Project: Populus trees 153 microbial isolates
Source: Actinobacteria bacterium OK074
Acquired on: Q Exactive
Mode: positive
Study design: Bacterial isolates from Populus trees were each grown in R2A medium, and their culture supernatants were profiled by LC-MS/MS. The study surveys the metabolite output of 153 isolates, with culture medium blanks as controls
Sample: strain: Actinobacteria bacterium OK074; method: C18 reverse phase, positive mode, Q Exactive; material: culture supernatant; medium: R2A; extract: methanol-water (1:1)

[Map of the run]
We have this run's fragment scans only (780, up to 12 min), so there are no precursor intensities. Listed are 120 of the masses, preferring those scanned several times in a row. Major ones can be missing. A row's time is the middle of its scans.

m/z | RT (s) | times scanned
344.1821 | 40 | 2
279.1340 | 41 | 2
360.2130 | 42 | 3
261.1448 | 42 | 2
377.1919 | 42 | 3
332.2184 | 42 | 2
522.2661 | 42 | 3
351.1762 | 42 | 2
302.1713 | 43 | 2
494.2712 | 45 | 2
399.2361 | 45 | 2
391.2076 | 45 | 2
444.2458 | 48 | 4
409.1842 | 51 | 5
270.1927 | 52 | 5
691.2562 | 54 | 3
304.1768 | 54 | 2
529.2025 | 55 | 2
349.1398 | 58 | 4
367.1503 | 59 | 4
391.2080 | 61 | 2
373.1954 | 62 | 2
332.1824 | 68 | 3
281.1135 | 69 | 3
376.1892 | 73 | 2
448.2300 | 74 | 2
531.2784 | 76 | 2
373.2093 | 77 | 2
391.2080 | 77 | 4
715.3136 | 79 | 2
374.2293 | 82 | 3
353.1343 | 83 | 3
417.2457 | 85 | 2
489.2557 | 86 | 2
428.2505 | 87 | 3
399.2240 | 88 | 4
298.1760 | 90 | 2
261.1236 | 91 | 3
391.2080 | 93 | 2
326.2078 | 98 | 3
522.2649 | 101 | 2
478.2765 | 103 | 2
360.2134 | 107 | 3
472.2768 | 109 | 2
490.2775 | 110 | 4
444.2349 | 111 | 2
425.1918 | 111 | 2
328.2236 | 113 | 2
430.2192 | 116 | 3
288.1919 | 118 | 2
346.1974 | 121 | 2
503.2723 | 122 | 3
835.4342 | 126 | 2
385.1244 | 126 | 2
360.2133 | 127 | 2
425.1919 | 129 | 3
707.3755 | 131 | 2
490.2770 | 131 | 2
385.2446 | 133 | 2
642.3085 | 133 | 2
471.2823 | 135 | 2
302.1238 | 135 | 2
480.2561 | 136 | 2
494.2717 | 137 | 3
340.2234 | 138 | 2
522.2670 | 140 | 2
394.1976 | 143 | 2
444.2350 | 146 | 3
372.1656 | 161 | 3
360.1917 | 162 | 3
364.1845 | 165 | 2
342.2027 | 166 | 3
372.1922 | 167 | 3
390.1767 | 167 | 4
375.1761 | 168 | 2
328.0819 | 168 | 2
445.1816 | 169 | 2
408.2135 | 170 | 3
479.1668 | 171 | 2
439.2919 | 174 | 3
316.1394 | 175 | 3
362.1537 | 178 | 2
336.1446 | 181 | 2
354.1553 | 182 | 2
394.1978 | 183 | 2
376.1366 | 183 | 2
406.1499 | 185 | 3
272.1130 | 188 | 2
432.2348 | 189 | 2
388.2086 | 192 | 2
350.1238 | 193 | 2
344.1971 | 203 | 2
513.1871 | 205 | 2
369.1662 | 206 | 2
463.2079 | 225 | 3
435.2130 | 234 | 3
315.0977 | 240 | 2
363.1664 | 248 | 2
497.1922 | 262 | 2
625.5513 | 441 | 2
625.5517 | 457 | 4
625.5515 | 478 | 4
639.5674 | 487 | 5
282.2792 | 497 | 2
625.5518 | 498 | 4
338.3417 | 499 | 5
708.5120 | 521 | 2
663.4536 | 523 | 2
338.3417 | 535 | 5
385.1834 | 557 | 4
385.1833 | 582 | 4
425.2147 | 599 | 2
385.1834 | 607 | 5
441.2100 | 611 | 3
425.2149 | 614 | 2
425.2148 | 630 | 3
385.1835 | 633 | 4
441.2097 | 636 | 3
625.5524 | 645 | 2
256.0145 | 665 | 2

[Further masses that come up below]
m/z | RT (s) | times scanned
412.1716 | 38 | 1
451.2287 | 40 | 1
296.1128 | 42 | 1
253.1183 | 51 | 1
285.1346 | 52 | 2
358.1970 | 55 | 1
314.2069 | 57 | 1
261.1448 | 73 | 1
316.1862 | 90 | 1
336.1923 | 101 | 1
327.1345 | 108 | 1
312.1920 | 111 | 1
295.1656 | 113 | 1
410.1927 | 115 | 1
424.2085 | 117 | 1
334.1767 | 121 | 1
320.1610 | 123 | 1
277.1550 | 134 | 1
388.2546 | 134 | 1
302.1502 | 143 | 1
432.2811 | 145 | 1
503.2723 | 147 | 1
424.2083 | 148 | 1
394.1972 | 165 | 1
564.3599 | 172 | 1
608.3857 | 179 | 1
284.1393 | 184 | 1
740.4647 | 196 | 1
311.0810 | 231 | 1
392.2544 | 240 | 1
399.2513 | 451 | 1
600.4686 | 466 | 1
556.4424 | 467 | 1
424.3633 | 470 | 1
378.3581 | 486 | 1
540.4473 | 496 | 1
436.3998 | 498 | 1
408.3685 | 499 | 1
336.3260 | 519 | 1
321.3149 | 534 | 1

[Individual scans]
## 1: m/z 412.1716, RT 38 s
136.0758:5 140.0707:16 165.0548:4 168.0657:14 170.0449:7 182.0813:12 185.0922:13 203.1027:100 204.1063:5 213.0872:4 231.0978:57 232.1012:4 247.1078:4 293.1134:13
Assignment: Tentatively Thr-Glu-Tyr, CC(O)C(N)C(=O)NC(CCC(=O)O)C(=O)NC(Cc1ccc(O)cc1)C(=O)O or a related isomer (C18H25N3O8, [M+H]+).
Possible structures for C18H25N3O8 [M+H]+ (probability): Thr-Glu-Tyr, CC(O)C(N)C(=O)NC(CCC(=O)O)C(=O)NC(Cc1ccc(O)cc1)C(=O)O (25%); none of these (75%)
Assigned peaks: m/z 293.1134 C14H17N2O5+ (loss of C4H9NO3); m/z 231.0978 C9H15N2O5+ (loss of C9H11NO3); m/z 203.1027 C8H15N2O4+; m/z 185.0922 C8H13N2O3+; m/z 182.0813 C9H12NO3+; m/z 170.0449 C7H8NO4+; m/z 168.0657 C8H10NO3+; m/z 140.0707 C7H10NO2+; m/z 136.0758 C8H10NO+

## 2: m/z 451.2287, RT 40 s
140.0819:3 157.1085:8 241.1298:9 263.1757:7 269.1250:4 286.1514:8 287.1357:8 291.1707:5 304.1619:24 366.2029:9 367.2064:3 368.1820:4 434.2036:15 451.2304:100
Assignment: Tentatively Arg-Glu-Phe, NC(N)=NCCCC(N)C(=O)NC(CCC(=O)O)C(=O)NC(Cc1ccccc1)C(=O)O or a related isomer (C20H30N6O6, [M+H]+).
Possible structures for C20H30N6O6 [M+H]+ (probability): Arg-Glu-Phe, NC(N)=NCCCC(N)C(=O)NC(CCC(=O)O)C(=O)NC(Cc1ccccc1)C(=O)O (22%); none of these (78%)
Assigned peaks: m/z 451.2304 precursor; m/z 434.2036 C20H28N5O6+ (loss of NH3); m/z 368.1820 C17H26N3O6+ (loss of C3H5N3); m/z 366.2029 C18H28N3O5+ (loss of C2H3N3O); m/z 304.1619 C11H22N5O5+ (loss of C9H9NO); m/z 291.1707 C16H23N2O3+ (loss of C4H8N4O3); m/z 287.1357 C11H19N4O5+ (loss of C9H12N2O); m/z 286.1514 C11H20N5O4+ (loss of C9H11NO2); m/z 269.1250 C11H17N4O4+ (loss of C9H14N2O2); m/z 263.1757 C15H23N2O2+ (loss of C5H8N4O4); m/z 241.1298 C10H17N4O3+; m/z 157.1085 C6H13N4O+; m/z 140.0819 C6H10N3O+

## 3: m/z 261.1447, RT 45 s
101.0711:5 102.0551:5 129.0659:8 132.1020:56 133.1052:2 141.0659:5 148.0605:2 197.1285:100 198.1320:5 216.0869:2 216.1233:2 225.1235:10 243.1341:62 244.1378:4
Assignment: Tentatively Glu-Leu, CC(C)CC(NC(=O)C(N)CCC(=O)O)C(=O)O or a related isomer (C11H20N2O5, [M+H]+). Class: Carboxylic acids and derivatives.
Possible structures for C11H20N2O5 [M+H]+ (probability): Glu-Leu, CC(C)CC(NC(=O)C(N)CCC(=O)O)C(=O)O (34%); glutamylisoleucine, CCC(C)C(NC(=O)C(N)CCC(=O)O)C(=O)O (5%); none of these (61%)
Assigned peaks: m/z 243.1341 C11H19N2O4+ (loss of H2O); m/z 225.1235 C11H17N2O3+ (loss of 2 H2O); m/z 197.1285 C10H17N2O2+ (loss of CH2O2 + H2O); m/z 141.0659 C6H9N2O2+ (loss of C5H12O3); m/z 132.1020 C6H14NO2+ (loss of C5H7NO3); m/z 129.0659 C5H9N2O2+ (loss of C6H12O3); m/z 102.0551 C4H8NO2+ (loss of C7H13NO3); m/z 101.0711 C4H9N2O+ (loss of C7H12O4)

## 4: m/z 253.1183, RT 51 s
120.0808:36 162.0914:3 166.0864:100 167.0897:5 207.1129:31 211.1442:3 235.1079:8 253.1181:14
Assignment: [M+H]+ of C12H16N2O4. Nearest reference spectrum Ser-phe, NC(CO)C(=O)NC(Cc1ccccc1)C(=O)O; the fit is partial, so an isomer is as likely. (Organic acids and derivatives / Carboxylic acids and derivatives).
Assigned peaks: m/z 253.1181 precursor; m/z 235.1079 C12H15N2O3+ (loss of H2O); m/z 207.1129 C11H15N2O2+ (loss of CH2O2); m/z 166.0864 C9H12NO2+ (loss of C3H5NO2); m/z 162.0914 C10H12NO+ (loss of C2H5NO3)

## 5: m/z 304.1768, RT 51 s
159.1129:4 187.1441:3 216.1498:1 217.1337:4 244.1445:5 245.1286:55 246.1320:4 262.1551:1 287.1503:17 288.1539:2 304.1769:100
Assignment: [M+H]+ of C15H21N5O2; probably N=C(N)NCCCC1NC(=O)C(Cc2ccccc2)NC1=O or a near isomer. Class: Carboxylic acids and derivatives.
Assigned peaks: m/z 304.1769 precursor; m/z 287.1503 C15H19N4O2+ (loss of NH3); m/z 245.1286 C14H17N2O2+ (loss of CH5N3); m/z 244.1445 C14H18N3O+ (loss of CH4N2O); m/z 217.1337 C13H17N2O+ (loss of C2H5N3O); m/z 187.1441 C9H19N2O2+ (loss of C6H3N3); m/z 159.1129 C7H15N2O2+ (loss of C8H7N3)

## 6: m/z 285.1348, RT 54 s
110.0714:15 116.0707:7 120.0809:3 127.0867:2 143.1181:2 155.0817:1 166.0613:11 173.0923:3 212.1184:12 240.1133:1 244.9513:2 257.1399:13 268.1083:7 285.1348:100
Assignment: Tentatively CYCLO(-HIS-PHE), O=C1NC(Cc2cnc[nH]2)C(=O)NC1Cc1ccccc1 or a related isomer (C15H16N4O2, [M+H]+). Class: Carboxylic acids and derivatives.
Assigned peaks: m/z 285.1348 precursor; m/z 268.1083 C15H14N3O2+ (loss of NH3); m/z 257.1399 C14H17N4O+ (loss of CO); m/z 240.1133 C14H14N3O+ (loss of CH3NO); m/z 212.1184 C13H14N3+ (loss of C2H3NO2); m/z 166.0613 C7H8N3O2+ (loss of C8H9N); m/z 155.0817 C7H11N2O2+ (loss of C8H6N2); m/z 127.0867 C6H11N2O+ (loss of C9H6N2O); m/z 116.0707 C5H10NO2+ (loss of C10H7N3); m/z 110.0714 C5H8N3+ (loss of C10H9NO2)

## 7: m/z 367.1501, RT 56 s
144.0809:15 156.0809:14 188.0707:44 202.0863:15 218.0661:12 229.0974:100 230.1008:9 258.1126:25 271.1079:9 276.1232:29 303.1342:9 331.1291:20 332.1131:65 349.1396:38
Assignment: [M+H]+ of C17H22N2O7; probably 1-beta-D-Glucopyranosyl-L-tryptophan, NC(Cc1cn(C2OC(CO)C(O)C(O)C2O)c2ccccc12)C(=O)O or a near isomer.
Assigned peaks: m/z 349.1396 C17H21N2O6+ (loss of H2O); m/z 332.1131 C17H18NO6+ (loss of H2O + NH3); m/z 331.1291 C17H19N2O5+ (loss of 2 H2O); m/z 303.1342 C16H19N2O4+ (loss of CH2O2 + H2O); m/z 276.1232 C15H18NO4+ (loss of C2H5NO3); m/z 271.1079 C15H15N2O3+; m/z 258.1126 C15H16NO3+ (loss of C2H7NO4); m/z 229.0974 C13H13N2O2+ (loss of C4H10O5); m/z 218.0661 C8H12NO6+ (loss of C9H11NO); m/z 202.0863 C12H12NO2+ (loss of C5H11NO5); m/z 188.0707 C11H10NO2+ (loss of C6H13NO5); m/z 156.0809 C11H10N+; m/z 144.0809 C10H10N+

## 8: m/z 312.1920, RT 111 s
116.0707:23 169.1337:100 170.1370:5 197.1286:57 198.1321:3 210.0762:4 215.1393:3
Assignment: Tentatively Pro-Val-Pro, CC(C)C(NC(=O)C1CCCN1)C(=O)N1CCCC1C(=O)O or a related isomer (C15H25N3O4, [M+H]+). Class: Carboxylic acids and derivatives.
Possible structures for C15H25N3O4 [M+H]+ (probability): Pro-Val-Pro, CC(C)C(NC(=O)C1CCCN1)C(=O)N1CCCC1C(=O)O (30%); Val-pro-pro, CC(C)C(N)C(=O)N1CCCC1C(=O)N1CCCC1C(=O)O (11%); none of these (59%)
Assigned peaks: m/z 197.1286 C10H17N2O2+ (loss of C5H9NO2); m/z 169.1337 C9H17N2O+ (loss of C6H9NO3); m/z 116.0707 C5H10NO2+ (loss of C10H16N2O2)

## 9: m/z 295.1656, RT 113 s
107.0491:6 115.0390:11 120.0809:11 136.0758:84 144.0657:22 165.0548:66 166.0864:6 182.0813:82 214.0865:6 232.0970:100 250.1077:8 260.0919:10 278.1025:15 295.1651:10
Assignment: Tentatively H-Tyr-Leu-OH, CC(C)CC(NC(=O)C(N)Cc1ccc(O)cc1)C(=O)O or a related isomer (C15H22N2O4, [M+H]+). Class: Carboxylic acids and derivatives.
Assigned peaks: m/z 295.1651 precursor; m/z 250.1077 C13H16NO4+ (loss of C2H7N); m/z 232.0970 C13H14NO3+; m/z 214.0865 C13H12NO2+; m/z 182.0813 C9H12NO3+ (loss of C6H11NO); m/z 166.0864 C9H12NO2+ (loss of C6H11NO2); m/z 165.0548 C9H9O3+ (loss of C6H14N2O); m/z 144.0657 C6H10NO3+ (loss of C9H13NO); m/z 136.0758 C8H10NO+ (loss of C7H13NO3); m/z 115.0390 C5H7O3+ (loss of C10H16N2O); m/z 107.0491 C7H7O+ (loss of C8H16N2O3)

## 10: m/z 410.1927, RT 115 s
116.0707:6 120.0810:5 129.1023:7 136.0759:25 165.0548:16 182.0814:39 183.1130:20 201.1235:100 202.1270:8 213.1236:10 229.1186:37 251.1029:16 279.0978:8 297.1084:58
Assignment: Tentatively Ile-Asp-Tyr, CCC(C)C(N)C(=O)NC(CC(=O)O)C(=O)NC(Cc1ccc(O)cc1)C(=O)O or a related isomer (C19H27N3O7, [M+H]+). Class: Polypeptides.
Assigned peaks: m/z 297.1084 C13H17N2O6+ (loss of C6H11NO); m/z 279.0978 C13H15N2O5+ (loss of C6H13NO2); m/z 251.1029 C12H15N2O4+ (loss of C7H13NO3); m/z 229.1186 C10H17N2O4+ (loss of C9H11NO3); m/z 213.1236 C10H17N2O3+ (loss of C9H11NO4); m/z 201.1235 C9H17N2O3+; m/z 183.1130 C9H15N2O2+; m/z 182.0814 C9H12NO3+; m/z 165.0548 C9H9O3+; m/z 136.0759 C8H10NO+; m/z 116.0707 C5H10NO2+

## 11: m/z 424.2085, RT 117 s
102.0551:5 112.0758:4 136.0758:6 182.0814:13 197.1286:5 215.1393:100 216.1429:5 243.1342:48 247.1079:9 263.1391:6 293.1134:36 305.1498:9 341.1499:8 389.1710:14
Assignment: Tentatively Ile-Tyr-Glu, CCC(C)C(N)C(=O)NC(Cc1ccc(O)cc1)C(=O)NC(CCC(=O)O)C(=O)O or a related isomer (C20H29N3O7, [M+H]+).
Assigned peaks: m/z 389.1710 C20H25N2O6+ (loss of H2O + NH3); m/z 341.1499 C19H21N2O4+; m/z 305.1498 C16H21N2O4+ (loss of C4H9NO3); m/z 293.1134 C14H17N2O5+ (loss of C6H13NO2); m/z 263.1391 C14H19N2O3+ (loss of C6H11NO4); m/z 247.1079 C13H15N2O3+ (loss of C7H15NO4); m/z 243.1342 C11H19N2O4+ (loss of C9H11NO3); m/z 215.1393 C10H19N2O3+; m/z 197.1286 C10H17N2O2+; m/z 182.0814 C9H12NO3+; m/z 136.0758 C8H10NO+; m/z 112.0758 C6H10NO+; m/z 102.0551 C4H8NO2+

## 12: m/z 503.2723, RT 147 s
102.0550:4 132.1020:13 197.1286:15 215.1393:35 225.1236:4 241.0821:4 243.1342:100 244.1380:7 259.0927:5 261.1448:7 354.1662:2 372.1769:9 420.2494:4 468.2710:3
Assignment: Tentatively CC(C)CC(N)C(=O)NC(CCC(=O)O)C(=O)NC(CCC(=O)O)C(=O)NC(CC(C)C)C(=O)O or a related isomer (C22H38N4O9, [M+H]+). Class: Polypeptides.
Possible structures for C22H38N4O9 [M+H]+ (probability): CC(C)CC(N)C(=O)NC(CCC(=O)O)C(=O)NC(CCC(=O)O)C(=O)NC(CC(C)C)C(=O)O (16%); none of these (84%)
Assigned peaks: m/z 372.1769 C16H26N3O7+ (loss of C6H13NO2); m/z 261.1448 C11H21N2O5+; m/z 259.0927 C10H15N2O6+; m/z 243.1342 C11H19N2O4+; m/z 241.0821 C10H13N2O5+; m/z 225.1236 C11H17N2O3+; m/z 215.1393 C10H19N2O3+; m/z 197.1286 C10H17N2O2+; m/z 132.1020 C6H14NO2+

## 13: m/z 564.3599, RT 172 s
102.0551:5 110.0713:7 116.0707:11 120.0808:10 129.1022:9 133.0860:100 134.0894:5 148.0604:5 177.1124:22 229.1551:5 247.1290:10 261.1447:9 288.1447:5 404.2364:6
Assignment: [M+NH4]+ of C24H50O13; probably dodecaethylene glycol, OCCOCCOCCOCCOCCOCCOCCOCCOCCOCCOCCOCCO or a near isomer. Class: Organooxygen compounds.
Possible structures for C24H50O13 [M+NH4]+ (probability): dodecaethylene glycol, OCCOCCOCCOCCOCCOCCOCCOCCOCCOCCOCCOCCO (43%); none of these (57%)
Assigned peaks: m/z 288.1447 C13H22NO6+; m/z 177.1124 C8H17O4+; m/z 133.0860 C6H13O3+

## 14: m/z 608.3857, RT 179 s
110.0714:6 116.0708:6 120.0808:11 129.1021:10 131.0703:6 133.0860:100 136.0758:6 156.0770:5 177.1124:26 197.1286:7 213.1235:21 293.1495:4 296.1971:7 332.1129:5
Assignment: [M+NH4]+ of C26H54O14, probably HO-PEG13-OH, OCCOCCOCCOCCOCCOCCOCCOCCOCCOCCOCCOCCOCCO. Class: Organooxygen compounds.
Possible structures for C26H54O14 [M+NH4]+ (probability): HO-PEG13-OH, OCCOCCOCCOCCOCCOCCOCCOCCOCCOCCOCCOCCOCCO (85%); none of these (15%)
Assigned peaks: m/z 177.1124 C8H17O4+ from *CCOCCOCCOCCO; m/z 133.0860 C6H13O3+ from *CCOCCOCCO; m/z 131.0703 C6H11O3+

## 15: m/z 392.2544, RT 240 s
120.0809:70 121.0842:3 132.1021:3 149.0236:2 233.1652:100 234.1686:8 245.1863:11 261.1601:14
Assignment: Tentatively Phe-Leu-Leu, CC(C)CC(NC(=O)C(CC(C)C)NC(=O)C(N)Cc1ccccc1)C(=O)O or a related isomer (C21H33N3O4, [M+H]+). Class: Polypeptides.
Possible structures for C21H33N3O4 [M+H]+ (probability): Phe-Leu-Leu, CC(C)CC(NC(=O)C(CC(C)C)NC(=O)C(N)Cc1ccccc1)C(=O)O (34%); Phe-Leu-Ile, CCC(C)C(NC(=O)C(CC(C)C)NC(=O)C(N)Cc1ccccc1)C(=O)O (14%); Phe-Ile-Leu, CCC(C)C(NC(=O)C(N)Cc1ccccc1)C(=O)NC(CC(C)C)C(=O)O (8%); Phe-Ile-Ile, CCC(C)C(NC(=O)C(NC(=O)C(N)Cc1ccccc1)C(C)CC)C(=O)O (5%); none of these (39%)
Assigned peaks: m/z 261.1601 C15H21N2O2+ (loss of C6H13NO2); m/z 245.1863 C12H25N2O3+ (loss of C9H9NO); m/z 233.1652 C14H21N2O+ (loss of C7H13NO3)

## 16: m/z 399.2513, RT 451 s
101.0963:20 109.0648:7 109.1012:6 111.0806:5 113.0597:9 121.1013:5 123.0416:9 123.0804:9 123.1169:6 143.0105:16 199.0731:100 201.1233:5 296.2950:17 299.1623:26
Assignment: [M+H]+ of C18H39O7P: Tri(butoxyethyl)phosphate, CCCCOCCOP(=O)(OCCOCCCC)OCCOCCCC. Class: Organic phosphoric acids and derivatives.
Possible structures for C18H39O7P [M+H]+ (probability): Tri(butoxyethyl)phosphate, CCCCOCCOP(=O)(OCCOCCCC)OCCOCCCC (90%); none of these (10%)
Assigned peaks: m/z 299.1623 C12H28O6P+ from *OP(=O)(OCCOCCCC)OCCOCCCC; m/z 199.0731 C6H16O5P+; m/z 143.0105 C2H8O5P+; m/z 123.1169 C9H15+; m/z 123.0804 C8H11O+; m/z 121.1013 C9H13+; m/z 113.0597 C6H9O2+; m/z 111.0806 C7H11O+; m/z 109.1012 C8H13+; m/z 109.0648 C7H9O+; m/z 101.0963 C6H13O+ from *CCOCCCC

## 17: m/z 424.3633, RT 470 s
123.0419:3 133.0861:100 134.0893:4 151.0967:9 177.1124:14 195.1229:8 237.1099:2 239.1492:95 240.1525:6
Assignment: [M+NH4]+ of C22H46O6; probably Laureth-5, CCCCCCCCCCCCOCCOCCOCCOCCOCCO or a near isomer. Class: Organooxygen compounds.
Possible structures for C22H46O6 [M+NH4]+ (probability): Laureth-5, CCCCCCCCCCCCOCCOCCOCCOCCOCCO (44%); CCCCCCCCCCC(C)OCCOCCOCCOCCOCCO (17%); CCCCCCCCCC(CC)OCCOCCOCCOCCOCCO (4%); CCCCCCCC(CCCC)OCCOCCOCCOCCOCCO (3%); none of these (32%)
Assigned peaks: m/z 239.1492 C10H23O6+ (loss of C12H27N); m/z 195.1229 C8H19O5+; m/z 151.0967 C6H15O4+

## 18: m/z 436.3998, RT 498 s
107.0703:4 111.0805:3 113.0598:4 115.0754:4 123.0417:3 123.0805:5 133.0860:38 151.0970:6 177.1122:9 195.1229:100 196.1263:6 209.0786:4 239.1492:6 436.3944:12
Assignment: Tentatively 2-[2-[2-(2-hexadecoxyethoxy)ethoxy]ethoxy]ethanol, CCCCCCCCCCCCCCCCOCCOCCOCCOCCO or a related isomer (C24H50O5, [M+NH4]+). Class: Organooxygen compounds.
Assigned peaks: m/z 195.1229 C8H19O5+; m/z 151.0970 C6H15O4+; m/z 123.0805 C8H11O+; m/z 107.0703 C4H11O3+

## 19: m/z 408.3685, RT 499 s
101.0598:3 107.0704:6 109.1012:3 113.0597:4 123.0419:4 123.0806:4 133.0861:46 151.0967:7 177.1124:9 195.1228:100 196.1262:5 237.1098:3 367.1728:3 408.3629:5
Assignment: Tentatively 2-[2-[2-(2-tetradecoxyethoxy)ethoxy]ethoxy]ethanol, CCCCCCCCCCCCCCOCCOCCOCCOCCO or a related isomer (C22H46O5, [M+NH4]+). Class: Organooxygen compounds.
Assigned peaks: m/z 195.1228 C8H19O5+; m/z 151.0967 C6H15O4+; m/z 107.0704 C4H11O3+

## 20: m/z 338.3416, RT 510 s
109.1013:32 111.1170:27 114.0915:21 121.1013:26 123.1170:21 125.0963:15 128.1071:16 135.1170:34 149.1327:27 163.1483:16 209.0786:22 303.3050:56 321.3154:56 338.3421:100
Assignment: [M+H]+ of C22H43NO. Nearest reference: FA 22:1 amide; the fit is partial. The chain is known only by its carbons and double bonds. Belongs to fatty acid amide.
Assigned peaks: m/z 338.3421 precursor; m/z 321.3154 C22H41O+ (loss of NH3); m/z 303.3050 C22H39+ (loss of H2O + NH3); m/z 163.1483 C12H19+; m/z 149.1327 C11H17+; m/z 135.1170 C10H15+; m/z 128.1071 C7H14NO+; m/z 123.1170 C9H15+; m/z 121.1013 C9H13+; m/z 114.0915 C6H12NO+; m/z 111.1170 C8H15+; m/z 109.1013 C8H13+

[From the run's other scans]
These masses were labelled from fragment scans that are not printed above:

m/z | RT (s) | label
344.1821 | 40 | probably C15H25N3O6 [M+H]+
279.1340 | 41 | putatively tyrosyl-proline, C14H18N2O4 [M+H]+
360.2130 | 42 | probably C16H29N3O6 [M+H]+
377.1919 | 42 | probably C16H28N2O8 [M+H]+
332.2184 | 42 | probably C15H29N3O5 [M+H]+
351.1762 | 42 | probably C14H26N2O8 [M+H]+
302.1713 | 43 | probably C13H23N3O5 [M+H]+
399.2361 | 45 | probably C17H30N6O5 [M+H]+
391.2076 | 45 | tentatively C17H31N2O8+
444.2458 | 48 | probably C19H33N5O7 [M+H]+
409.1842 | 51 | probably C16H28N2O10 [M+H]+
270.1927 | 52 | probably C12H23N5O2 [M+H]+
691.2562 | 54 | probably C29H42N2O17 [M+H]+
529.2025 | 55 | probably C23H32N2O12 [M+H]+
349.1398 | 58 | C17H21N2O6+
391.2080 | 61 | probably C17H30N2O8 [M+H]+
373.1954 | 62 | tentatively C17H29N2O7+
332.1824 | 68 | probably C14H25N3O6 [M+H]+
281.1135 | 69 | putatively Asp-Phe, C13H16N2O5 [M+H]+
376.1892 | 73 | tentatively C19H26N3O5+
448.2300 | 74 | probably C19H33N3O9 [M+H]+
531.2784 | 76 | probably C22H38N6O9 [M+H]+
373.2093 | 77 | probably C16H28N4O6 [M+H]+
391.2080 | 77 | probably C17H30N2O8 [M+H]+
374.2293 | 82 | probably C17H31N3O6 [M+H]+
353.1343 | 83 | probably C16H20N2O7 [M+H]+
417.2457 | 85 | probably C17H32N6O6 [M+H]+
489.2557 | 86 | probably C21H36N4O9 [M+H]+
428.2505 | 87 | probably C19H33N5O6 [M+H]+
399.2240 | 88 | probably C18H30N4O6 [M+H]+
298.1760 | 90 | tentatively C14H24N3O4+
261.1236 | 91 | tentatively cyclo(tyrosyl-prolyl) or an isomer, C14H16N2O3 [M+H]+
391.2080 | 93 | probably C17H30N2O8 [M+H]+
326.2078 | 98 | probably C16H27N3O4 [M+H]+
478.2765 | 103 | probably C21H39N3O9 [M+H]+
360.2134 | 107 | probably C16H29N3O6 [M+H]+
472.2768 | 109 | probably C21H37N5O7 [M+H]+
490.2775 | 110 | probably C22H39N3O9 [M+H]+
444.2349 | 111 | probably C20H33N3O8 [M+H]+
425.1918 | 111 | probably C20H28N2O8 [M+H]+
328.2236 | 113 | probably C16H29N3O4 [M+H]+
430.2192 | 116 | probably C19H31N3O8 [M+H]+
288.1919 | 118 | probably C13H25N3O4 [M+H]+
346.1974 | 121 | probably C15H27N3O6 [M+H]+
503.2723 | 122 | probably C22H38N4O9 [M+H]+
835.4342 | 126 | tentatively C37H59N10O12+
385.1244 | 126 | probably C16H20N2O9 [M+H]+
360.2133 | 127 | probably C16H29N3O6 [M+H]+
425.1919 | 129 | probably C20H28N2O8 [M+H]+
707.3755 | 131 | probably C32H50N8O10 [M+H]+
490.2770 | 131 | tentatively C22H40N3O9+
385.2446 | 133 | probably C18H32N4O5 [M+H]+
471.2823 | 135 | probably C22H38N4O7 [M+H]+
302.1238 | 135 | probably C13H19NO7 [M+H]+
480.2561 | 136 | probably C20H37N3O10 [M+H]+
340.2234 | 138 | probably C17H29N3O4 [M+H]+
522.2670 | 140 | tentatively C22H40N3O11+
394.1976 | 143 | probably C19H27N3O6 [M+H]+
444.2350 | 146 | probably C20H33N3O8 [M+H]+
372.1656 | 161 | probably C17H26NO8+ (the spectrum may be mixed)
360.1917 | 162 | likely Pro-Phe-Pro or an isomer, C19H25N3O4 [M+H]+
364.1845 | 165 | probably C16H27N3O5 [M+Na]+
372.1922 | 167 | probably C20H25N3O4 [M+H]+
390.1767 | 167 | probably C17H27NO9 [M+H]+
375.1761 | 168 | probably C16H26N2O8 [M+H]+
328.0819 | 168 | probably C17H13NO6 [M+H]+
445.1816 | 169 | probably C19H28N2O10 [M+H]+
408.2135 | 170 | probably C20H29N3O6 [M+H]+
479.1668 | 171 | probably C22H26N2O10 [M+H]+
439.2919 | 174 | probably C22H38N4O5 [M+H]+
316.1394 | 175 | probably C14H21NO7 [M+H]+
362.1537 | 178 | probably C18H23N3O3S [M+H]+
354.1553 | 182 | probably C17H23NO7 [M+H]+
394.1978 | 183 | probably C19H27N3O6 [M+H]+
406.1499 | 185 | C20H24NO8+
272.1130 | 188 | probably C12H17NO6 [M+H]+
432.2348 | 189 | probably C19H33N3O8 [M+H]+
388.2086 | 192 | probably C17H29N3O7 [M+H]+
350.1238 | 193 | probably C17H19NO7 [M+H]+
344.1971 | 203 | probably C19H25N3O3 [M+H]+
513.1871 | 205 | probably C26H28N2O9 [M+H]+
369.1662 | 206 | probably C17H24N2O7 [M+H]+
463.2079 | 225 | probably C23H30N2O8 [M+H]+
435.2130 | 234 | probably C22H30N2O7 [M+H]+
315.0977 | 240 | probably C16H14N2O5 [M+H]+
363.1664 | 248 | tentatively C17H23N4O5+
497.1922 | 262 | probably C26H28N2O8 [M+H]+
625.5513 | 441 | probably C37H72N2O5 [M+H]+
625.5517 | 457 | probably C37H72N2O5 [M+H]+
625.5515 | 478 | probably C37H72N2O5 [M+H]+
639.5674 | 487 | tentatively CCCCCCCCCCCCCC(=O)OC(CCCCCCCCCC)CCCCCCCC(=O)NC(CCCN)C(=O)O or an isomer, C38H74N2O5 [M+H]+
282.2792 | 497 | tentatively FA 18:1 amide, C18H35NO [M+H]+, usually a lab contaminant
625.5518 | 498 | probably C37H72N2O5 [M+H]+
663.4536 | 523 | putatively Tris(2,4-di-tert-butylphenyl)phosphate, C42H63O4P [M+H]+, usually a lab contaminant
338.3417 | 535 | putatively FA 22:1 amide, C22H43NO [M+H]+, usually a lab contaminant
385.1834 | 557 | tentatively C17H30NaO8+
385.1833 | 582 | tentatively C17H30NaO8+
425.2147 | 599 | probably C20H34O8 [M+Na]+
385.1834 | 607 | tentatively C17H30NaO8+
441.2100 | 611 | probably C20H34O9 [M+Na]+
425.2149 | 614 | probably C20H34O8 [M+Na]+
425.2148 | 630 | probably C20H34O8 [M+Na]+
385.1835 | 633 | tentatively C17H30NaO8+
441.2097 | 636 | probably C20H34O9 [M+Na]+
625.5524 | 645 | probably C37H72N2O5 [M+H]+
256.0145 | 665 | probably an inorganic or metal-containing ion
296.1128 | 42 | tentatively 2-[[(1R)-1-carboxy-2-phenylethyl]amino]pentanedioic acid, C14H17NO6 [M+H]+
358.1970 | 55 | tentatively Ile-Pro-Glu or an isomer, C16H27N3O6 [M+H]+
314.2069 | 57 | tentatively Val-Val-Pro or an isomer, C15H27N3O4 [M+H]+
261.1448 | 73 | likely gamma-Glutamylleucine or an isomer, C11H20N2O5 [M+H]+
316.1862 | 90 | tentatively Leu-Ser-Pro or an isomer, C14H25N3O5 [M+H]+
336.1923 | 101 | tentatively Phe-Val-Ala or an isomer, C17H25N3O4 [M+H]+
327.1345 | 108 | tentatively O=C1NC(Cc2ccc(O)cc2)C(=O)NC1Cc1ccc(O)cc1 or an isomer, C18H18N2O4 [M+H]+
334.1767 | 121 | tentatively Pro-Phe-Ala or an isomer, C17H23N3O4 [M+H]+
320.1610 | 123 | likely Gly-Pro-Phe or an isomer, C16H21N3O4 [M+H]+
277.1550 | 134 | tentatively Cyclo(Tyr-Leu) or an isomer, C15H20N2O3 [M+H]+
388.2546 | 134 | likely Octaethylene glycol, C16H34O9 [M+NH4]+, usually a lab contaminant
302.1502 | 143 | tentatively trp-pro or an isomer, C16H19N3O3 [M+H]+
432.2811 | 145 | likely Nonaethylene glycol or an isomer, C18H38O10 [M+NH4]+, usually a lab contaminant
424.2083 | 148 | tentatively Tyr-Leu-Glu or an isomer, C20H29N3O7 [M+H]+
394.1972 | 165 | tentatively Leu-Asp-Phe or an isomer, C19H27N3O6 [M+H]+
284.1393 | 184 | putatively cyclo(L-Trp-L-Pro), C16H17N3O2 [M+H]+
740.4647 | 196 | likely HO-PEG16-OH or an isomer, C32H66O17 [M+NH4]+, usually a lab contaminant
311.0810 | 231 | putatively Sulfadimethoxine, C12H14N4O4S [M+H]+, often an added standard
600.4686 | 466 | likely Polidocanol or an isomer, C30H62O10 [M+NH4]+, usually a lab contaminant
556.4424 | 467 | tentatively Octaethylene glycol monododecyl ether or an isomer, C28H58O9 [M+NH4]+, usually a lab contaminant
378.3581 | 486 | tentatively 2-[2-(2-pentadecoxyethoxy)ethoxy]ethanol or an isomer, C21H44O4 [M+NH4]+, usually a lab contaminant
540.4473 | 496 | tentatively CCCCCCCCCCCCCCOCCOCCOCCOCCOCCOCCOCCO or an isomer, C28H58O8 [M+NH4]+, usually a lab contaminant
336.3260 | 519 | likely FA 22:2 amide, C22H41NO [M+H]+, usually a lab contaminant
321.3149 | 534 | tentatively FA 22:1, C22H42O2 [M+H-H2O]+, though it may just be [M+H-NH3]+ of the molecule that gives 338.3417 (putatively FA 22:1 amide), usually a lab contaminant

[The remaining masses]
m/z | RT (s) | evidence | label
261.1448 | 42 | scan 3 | tentatively Glu-Leu or an isomer, C11H20N2O5 [M+H]+
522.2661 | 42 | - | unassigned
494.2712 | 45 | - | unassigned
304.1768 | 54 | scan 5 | likely N=C(N)NCCCC1NC(=O)C(Cc2ccccc2)NC1=O or an isomer, C15H21N5O2 [M+H]+
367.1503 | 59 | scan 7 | likely 1-beta-D-Glucopyranosyl-L-tryptophan or an isomer, C17H22N2O7 [M+H]+
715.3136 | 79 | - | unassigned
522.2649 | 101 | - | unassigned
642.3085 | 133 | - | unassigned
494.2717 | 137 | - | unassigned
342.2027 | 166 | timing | probably [M+H]+ of the molecule that gives 364.1845 (C16H27N3O5)
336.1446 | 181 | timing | probably [M+H-H2O]+ of the molecule that gives 354.1553 (C17H23NO7)
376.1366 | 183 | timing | probably [M+Na]+ of the molecule that gives 354.1553 (C17H23NO7)
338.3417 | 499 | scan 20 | tentatively FA 22:1 amide or an isomer, C22H43NO [M+H]+, usually a lab contaminant
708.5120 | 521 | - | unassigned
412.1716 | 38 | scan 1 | tentatively Thr-Glu-Tyr or an isomer, C18H25N3O8 [M+H]+
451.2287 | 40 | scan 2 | tentatively Arg-Glu-Phe or an isomer, C20H30N6O6 [M+H]+
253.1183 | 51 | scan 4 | tentatively Ser-phe or an isomer, C12H16N2O4 [M+H]+
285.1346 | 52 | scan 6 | tentatively CYCLO(-HIS-PHE) or an isomer, C15H16N4O2 [M+H]+
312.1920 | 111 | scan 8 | tentatively Pro-Val-Pro or an isomer, C15H25N3O4 [M+H]+
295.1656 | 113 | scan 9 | tentatively H-Tyr-Leu-OH or an isomer, C15H22N2O4 [M+H]+
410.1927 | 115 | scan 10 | tentatively Ile-Asp-Tyr or an isomer, C19H27N3O7 [M+H]+
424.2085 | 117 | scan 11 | tentatively Ile-Tyr-Glu or an isomer, C20H29N3O7 [M+H]+
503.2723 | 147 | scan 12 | tentatively CC(C)CC(N)C(=O)NC(CCC(=O)O)C(=O)NC(CCC(=O)O)C(=O)NC(CC(C)C)C(=O)O or an isomer, C22H38N4O9 [M+H]+
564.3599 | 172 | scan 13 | likely dodecaethylene glycol or an isomer, C24H50O13 [M+NH4]+, usually a lab contaminant
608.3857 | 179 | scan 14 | likely HO-PEG13-OH, C26H54O14 [M+NH4]+, usually a lab contaminant
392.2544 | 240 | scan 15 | tentatively Phe-Leu-Leu or an isomer, C21H33N3O4 [M+H]+
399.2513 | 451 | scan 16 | Tri(butoxyethyl)phosphate, C18H39O7P [M+H]+, usually a lab contaminant
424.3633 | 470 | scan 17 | likely Laureth-5 or an isomer, C22H46O6 [M+NH4]+, usually a lab contaminant
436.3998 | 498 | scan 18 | tentatively 2-[2-[2-(2-hexadecoxyethoxy)ethoxy]ethoxy]ethanol or an isomer, C24H50O5 [M+NH4]+, usually a lab contaminant
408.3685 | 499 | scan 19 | tentatively 2-[2-[2-(2-tetradecoxyethoxy)ethoxy]ethoxy]ethanol or an isomer, C22H46O5 [M+NH4]+, usually a lab contaminant

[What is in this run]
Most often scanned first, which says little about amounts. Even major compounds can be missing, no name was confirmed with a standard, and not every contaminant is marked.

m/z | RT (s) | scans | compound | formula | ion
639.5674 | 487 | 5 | tentatively CCCCCCCCCCCCCC(=O)OC(CCCCCCCCCC)CCCCCCCC(=O)NC(CCCN)C(=O)O or an isomer | C38H74N2O5 | [M+H]+
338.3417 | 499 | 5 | tentatively FA 22:1 amide or an isomer, usually a lab contaminant | C22H43NO | [M+H]+
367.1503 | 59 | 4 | likely 1-beta-D-Glucopyranosyl-L-tryptophan or an isomer | C17H22N2O7 | [M+H]+
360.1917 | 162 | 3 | likely Pro-Phe-Pro or an isomer | C19H25N3O4 | [M+H]+
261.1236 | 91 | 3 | tentatively cyclo(tyrosyl-prolyl) or an isomer | C14H16N2O3 | [M+H]+
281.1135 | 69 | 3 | putatively Asp-Phe | C13H16N2O5 | [M+H]+
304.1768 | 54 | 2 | likely N=C(N)NCCCC1NC(=O)C(Cc2ccccc2)NC1=O or an isomer | C15H21N5O2 | [M+H]+
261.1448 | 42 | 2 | tentatively Glu-Leu or an isomer | C11H20N2O5 | [M+H]+
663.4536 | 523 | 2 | putatively Tris(2,4-di-tert-butylphenyl)phosphate, usually a lab contaminant | C42H63O4P | [M+H]+
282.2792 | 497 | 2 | tentatively FA 18:1 amide, usually a lab contaminant | C18H35NO | [M+H]+
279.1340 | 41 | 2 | putatively tyrosyl-proline | C14H18N2O4 | [M+H]+
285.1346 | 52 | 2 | tentatively CYCLO(-HIS-PHE) or an isomer | C15H16N4O2 | [M+H]+
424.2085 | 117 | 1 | tentatively Ile-Tyr-Glu or an isomer | C20H29N3O7 | [M+H]+
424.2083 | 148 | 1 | tentatively Tyr-Leu-Glu or an isomer | C20H29N3O7 | [M+H]+
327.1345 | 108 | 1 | tentatively O=C1NC(Cc2ccc(O)cc2)C(=O)NC1Cc1ccc(O)cc1 or an isomer | C18H18N2O4 | [M+H]+
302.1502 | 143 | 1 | tentatively trp-pro or an isomer | C16H19N3O3 | [M+H]+
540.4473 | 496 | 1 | tentatively CCCCCCCCCCCCCCOCCOCCOCCOCCOCCOCCOCCO or an isomer, usually a lab contaminant | C28H58O8 | [M+NH4]+
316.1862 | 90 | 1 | tentatively Leu-Ser-Pro or an isomer | C14H25N3O5 | [M+H]+
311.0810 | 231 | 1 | putatively Sulfadimethoxine, often an added standard | C12H14N4O4S | [M+H]+
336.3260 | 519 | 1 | likely FA 22:2 amide, usually a lab contaminant | C22H41NO | [M+H]+
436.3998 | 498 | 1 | tentatively 2-[2-[2-(2-hexadecoxyethoxy)ethoxy]ethoxy]ethanol or an isomer, usually a lab contaminant | C24H50O5 | [M+NH4]+
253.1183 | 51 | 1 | tentatively Ser-phe or an isomer | C12H16N2O4 | [M+H]+
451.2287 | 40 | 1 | tentatively Arg-Glu-Phe or an isomer | C20H30N6O6 | [M+H]+
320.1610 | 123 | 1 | likely Gly-Pro-Phe or an isomer | C16H21N3O4 | [M+H]+
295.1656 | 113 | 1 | tentatively H-Tyr-Leu-OH or an isomer | C15H22N2O4 | [M+H]+
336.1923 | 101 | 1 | tentatively Phe-Val-Ala or an isomer | C17H25N3O4 | [M+H]+
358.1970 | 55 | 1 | tentatively Ile-Pro-Glu or an isomer | C16H27N3O6 | [M+H]+
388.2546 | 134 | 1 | likely Octaethylene glycol, usually a lab contaminant | C16H34O9 | [M+NH4]+
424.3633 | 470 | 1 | likely Laureth-5 or an isomer, usually a lab contaminant | C22H46O6 | [M+NH4]+
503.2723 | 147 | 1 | tentatively CC(C)CC(N)C(=O)NC(CCC(=O)O)C(=O)NC(CCC(=O)O)C(=O)NC(CC(C)C)C(=O)O or an isomer | C22H38N4O9 | [M+H]+
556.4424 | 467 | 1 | tentatively Octaethylene glycol monododecyl ether or an isomer, usually a lab contaminant | C28H58O9 | [M+NH4]+
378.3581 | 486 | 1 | tentatively 2-[2-(2-pentadecoxyethoxy)ethoxy]ethanol or an isomer, usually a lab contaminant | C21H44O4 | [M+NH4]+
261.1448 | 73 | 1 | likely gamma-Glutamylleucine or an isomer | C11H20N2O5 | [M+H]+
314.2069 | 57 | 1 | tentatively Val-Val-Pro or an isomer | C15H27N3O4 | [M+H]+
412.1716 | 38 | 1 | tentatively Thr-Glu-Tyr or an isomer | C18H25N3O8 | [M+H]+
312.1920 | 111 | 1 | tentatively Pro-Val-Pro or an isomer | C15H25N3O4 | [M+H]+
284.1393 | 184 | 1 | putatively cyclo(L-Trp-L-Pro) | C16H17N3O2 | [M+H]+
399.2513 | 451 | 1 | Tri(butoxyethyl)phosphate, usually a lab contaminant | C18H39O7P | [M+H]+
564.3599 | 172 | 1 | likely dodecaethylene glycol or an isomer, usually a lab contaminant | C24H50O13 | [M+NH4]+
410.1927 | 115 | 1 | tentatively Ile-Asp-Tyr or an isomer | C19H27N3O7 | [M+H]+
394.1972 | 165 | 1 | tentatively Leu-Asp-Phe or an isomer | C19H27N3O6 | [M+H]+
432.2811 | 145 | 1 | likely Nonaethylene glycol or an isomer, usually a lab contaminant | C18H38O10 | [M+NH4]+
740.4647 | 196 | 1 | likely HO-PEG16-OH or an isomer, usually a lab contaminant | C32H66O17 | [M+NH4]+
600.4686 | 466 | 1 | likely Polidocanol or an isomer, usually a lab contaminant | C30H62O10 | [M+NH4]+
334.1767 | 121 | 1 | tentatively Pro-Phe-Ala or an isomer | C17H23N3O4 | [M+H]+
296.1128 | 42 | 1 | tentatively 2-[[(1R)-1-carboxy-2-phenylethyl]amino]pentanedioic acid | C14H17NO6 | [M+H]+
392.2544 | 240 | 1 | tentatively Phe-Leu-Leu or an isomer | C21H33N3O4 | [M+H]+
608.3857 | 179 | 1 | likely HO-PEG13-OH, usually a lab contaminant | C26H54O14 | [M+NH4]+
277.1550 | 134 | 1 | tentatively Cyclo(Tyr-Leu) or an isomer | C15H20N2O3 | [M+H]+
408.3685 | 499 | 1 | tentatively 2-[2-[2-(2-tetradecoxyethoxy)ethoxy]ethoxy]ethanol or an isomer, usually a lab contaminant | C22H46O5 | [M+NH4]+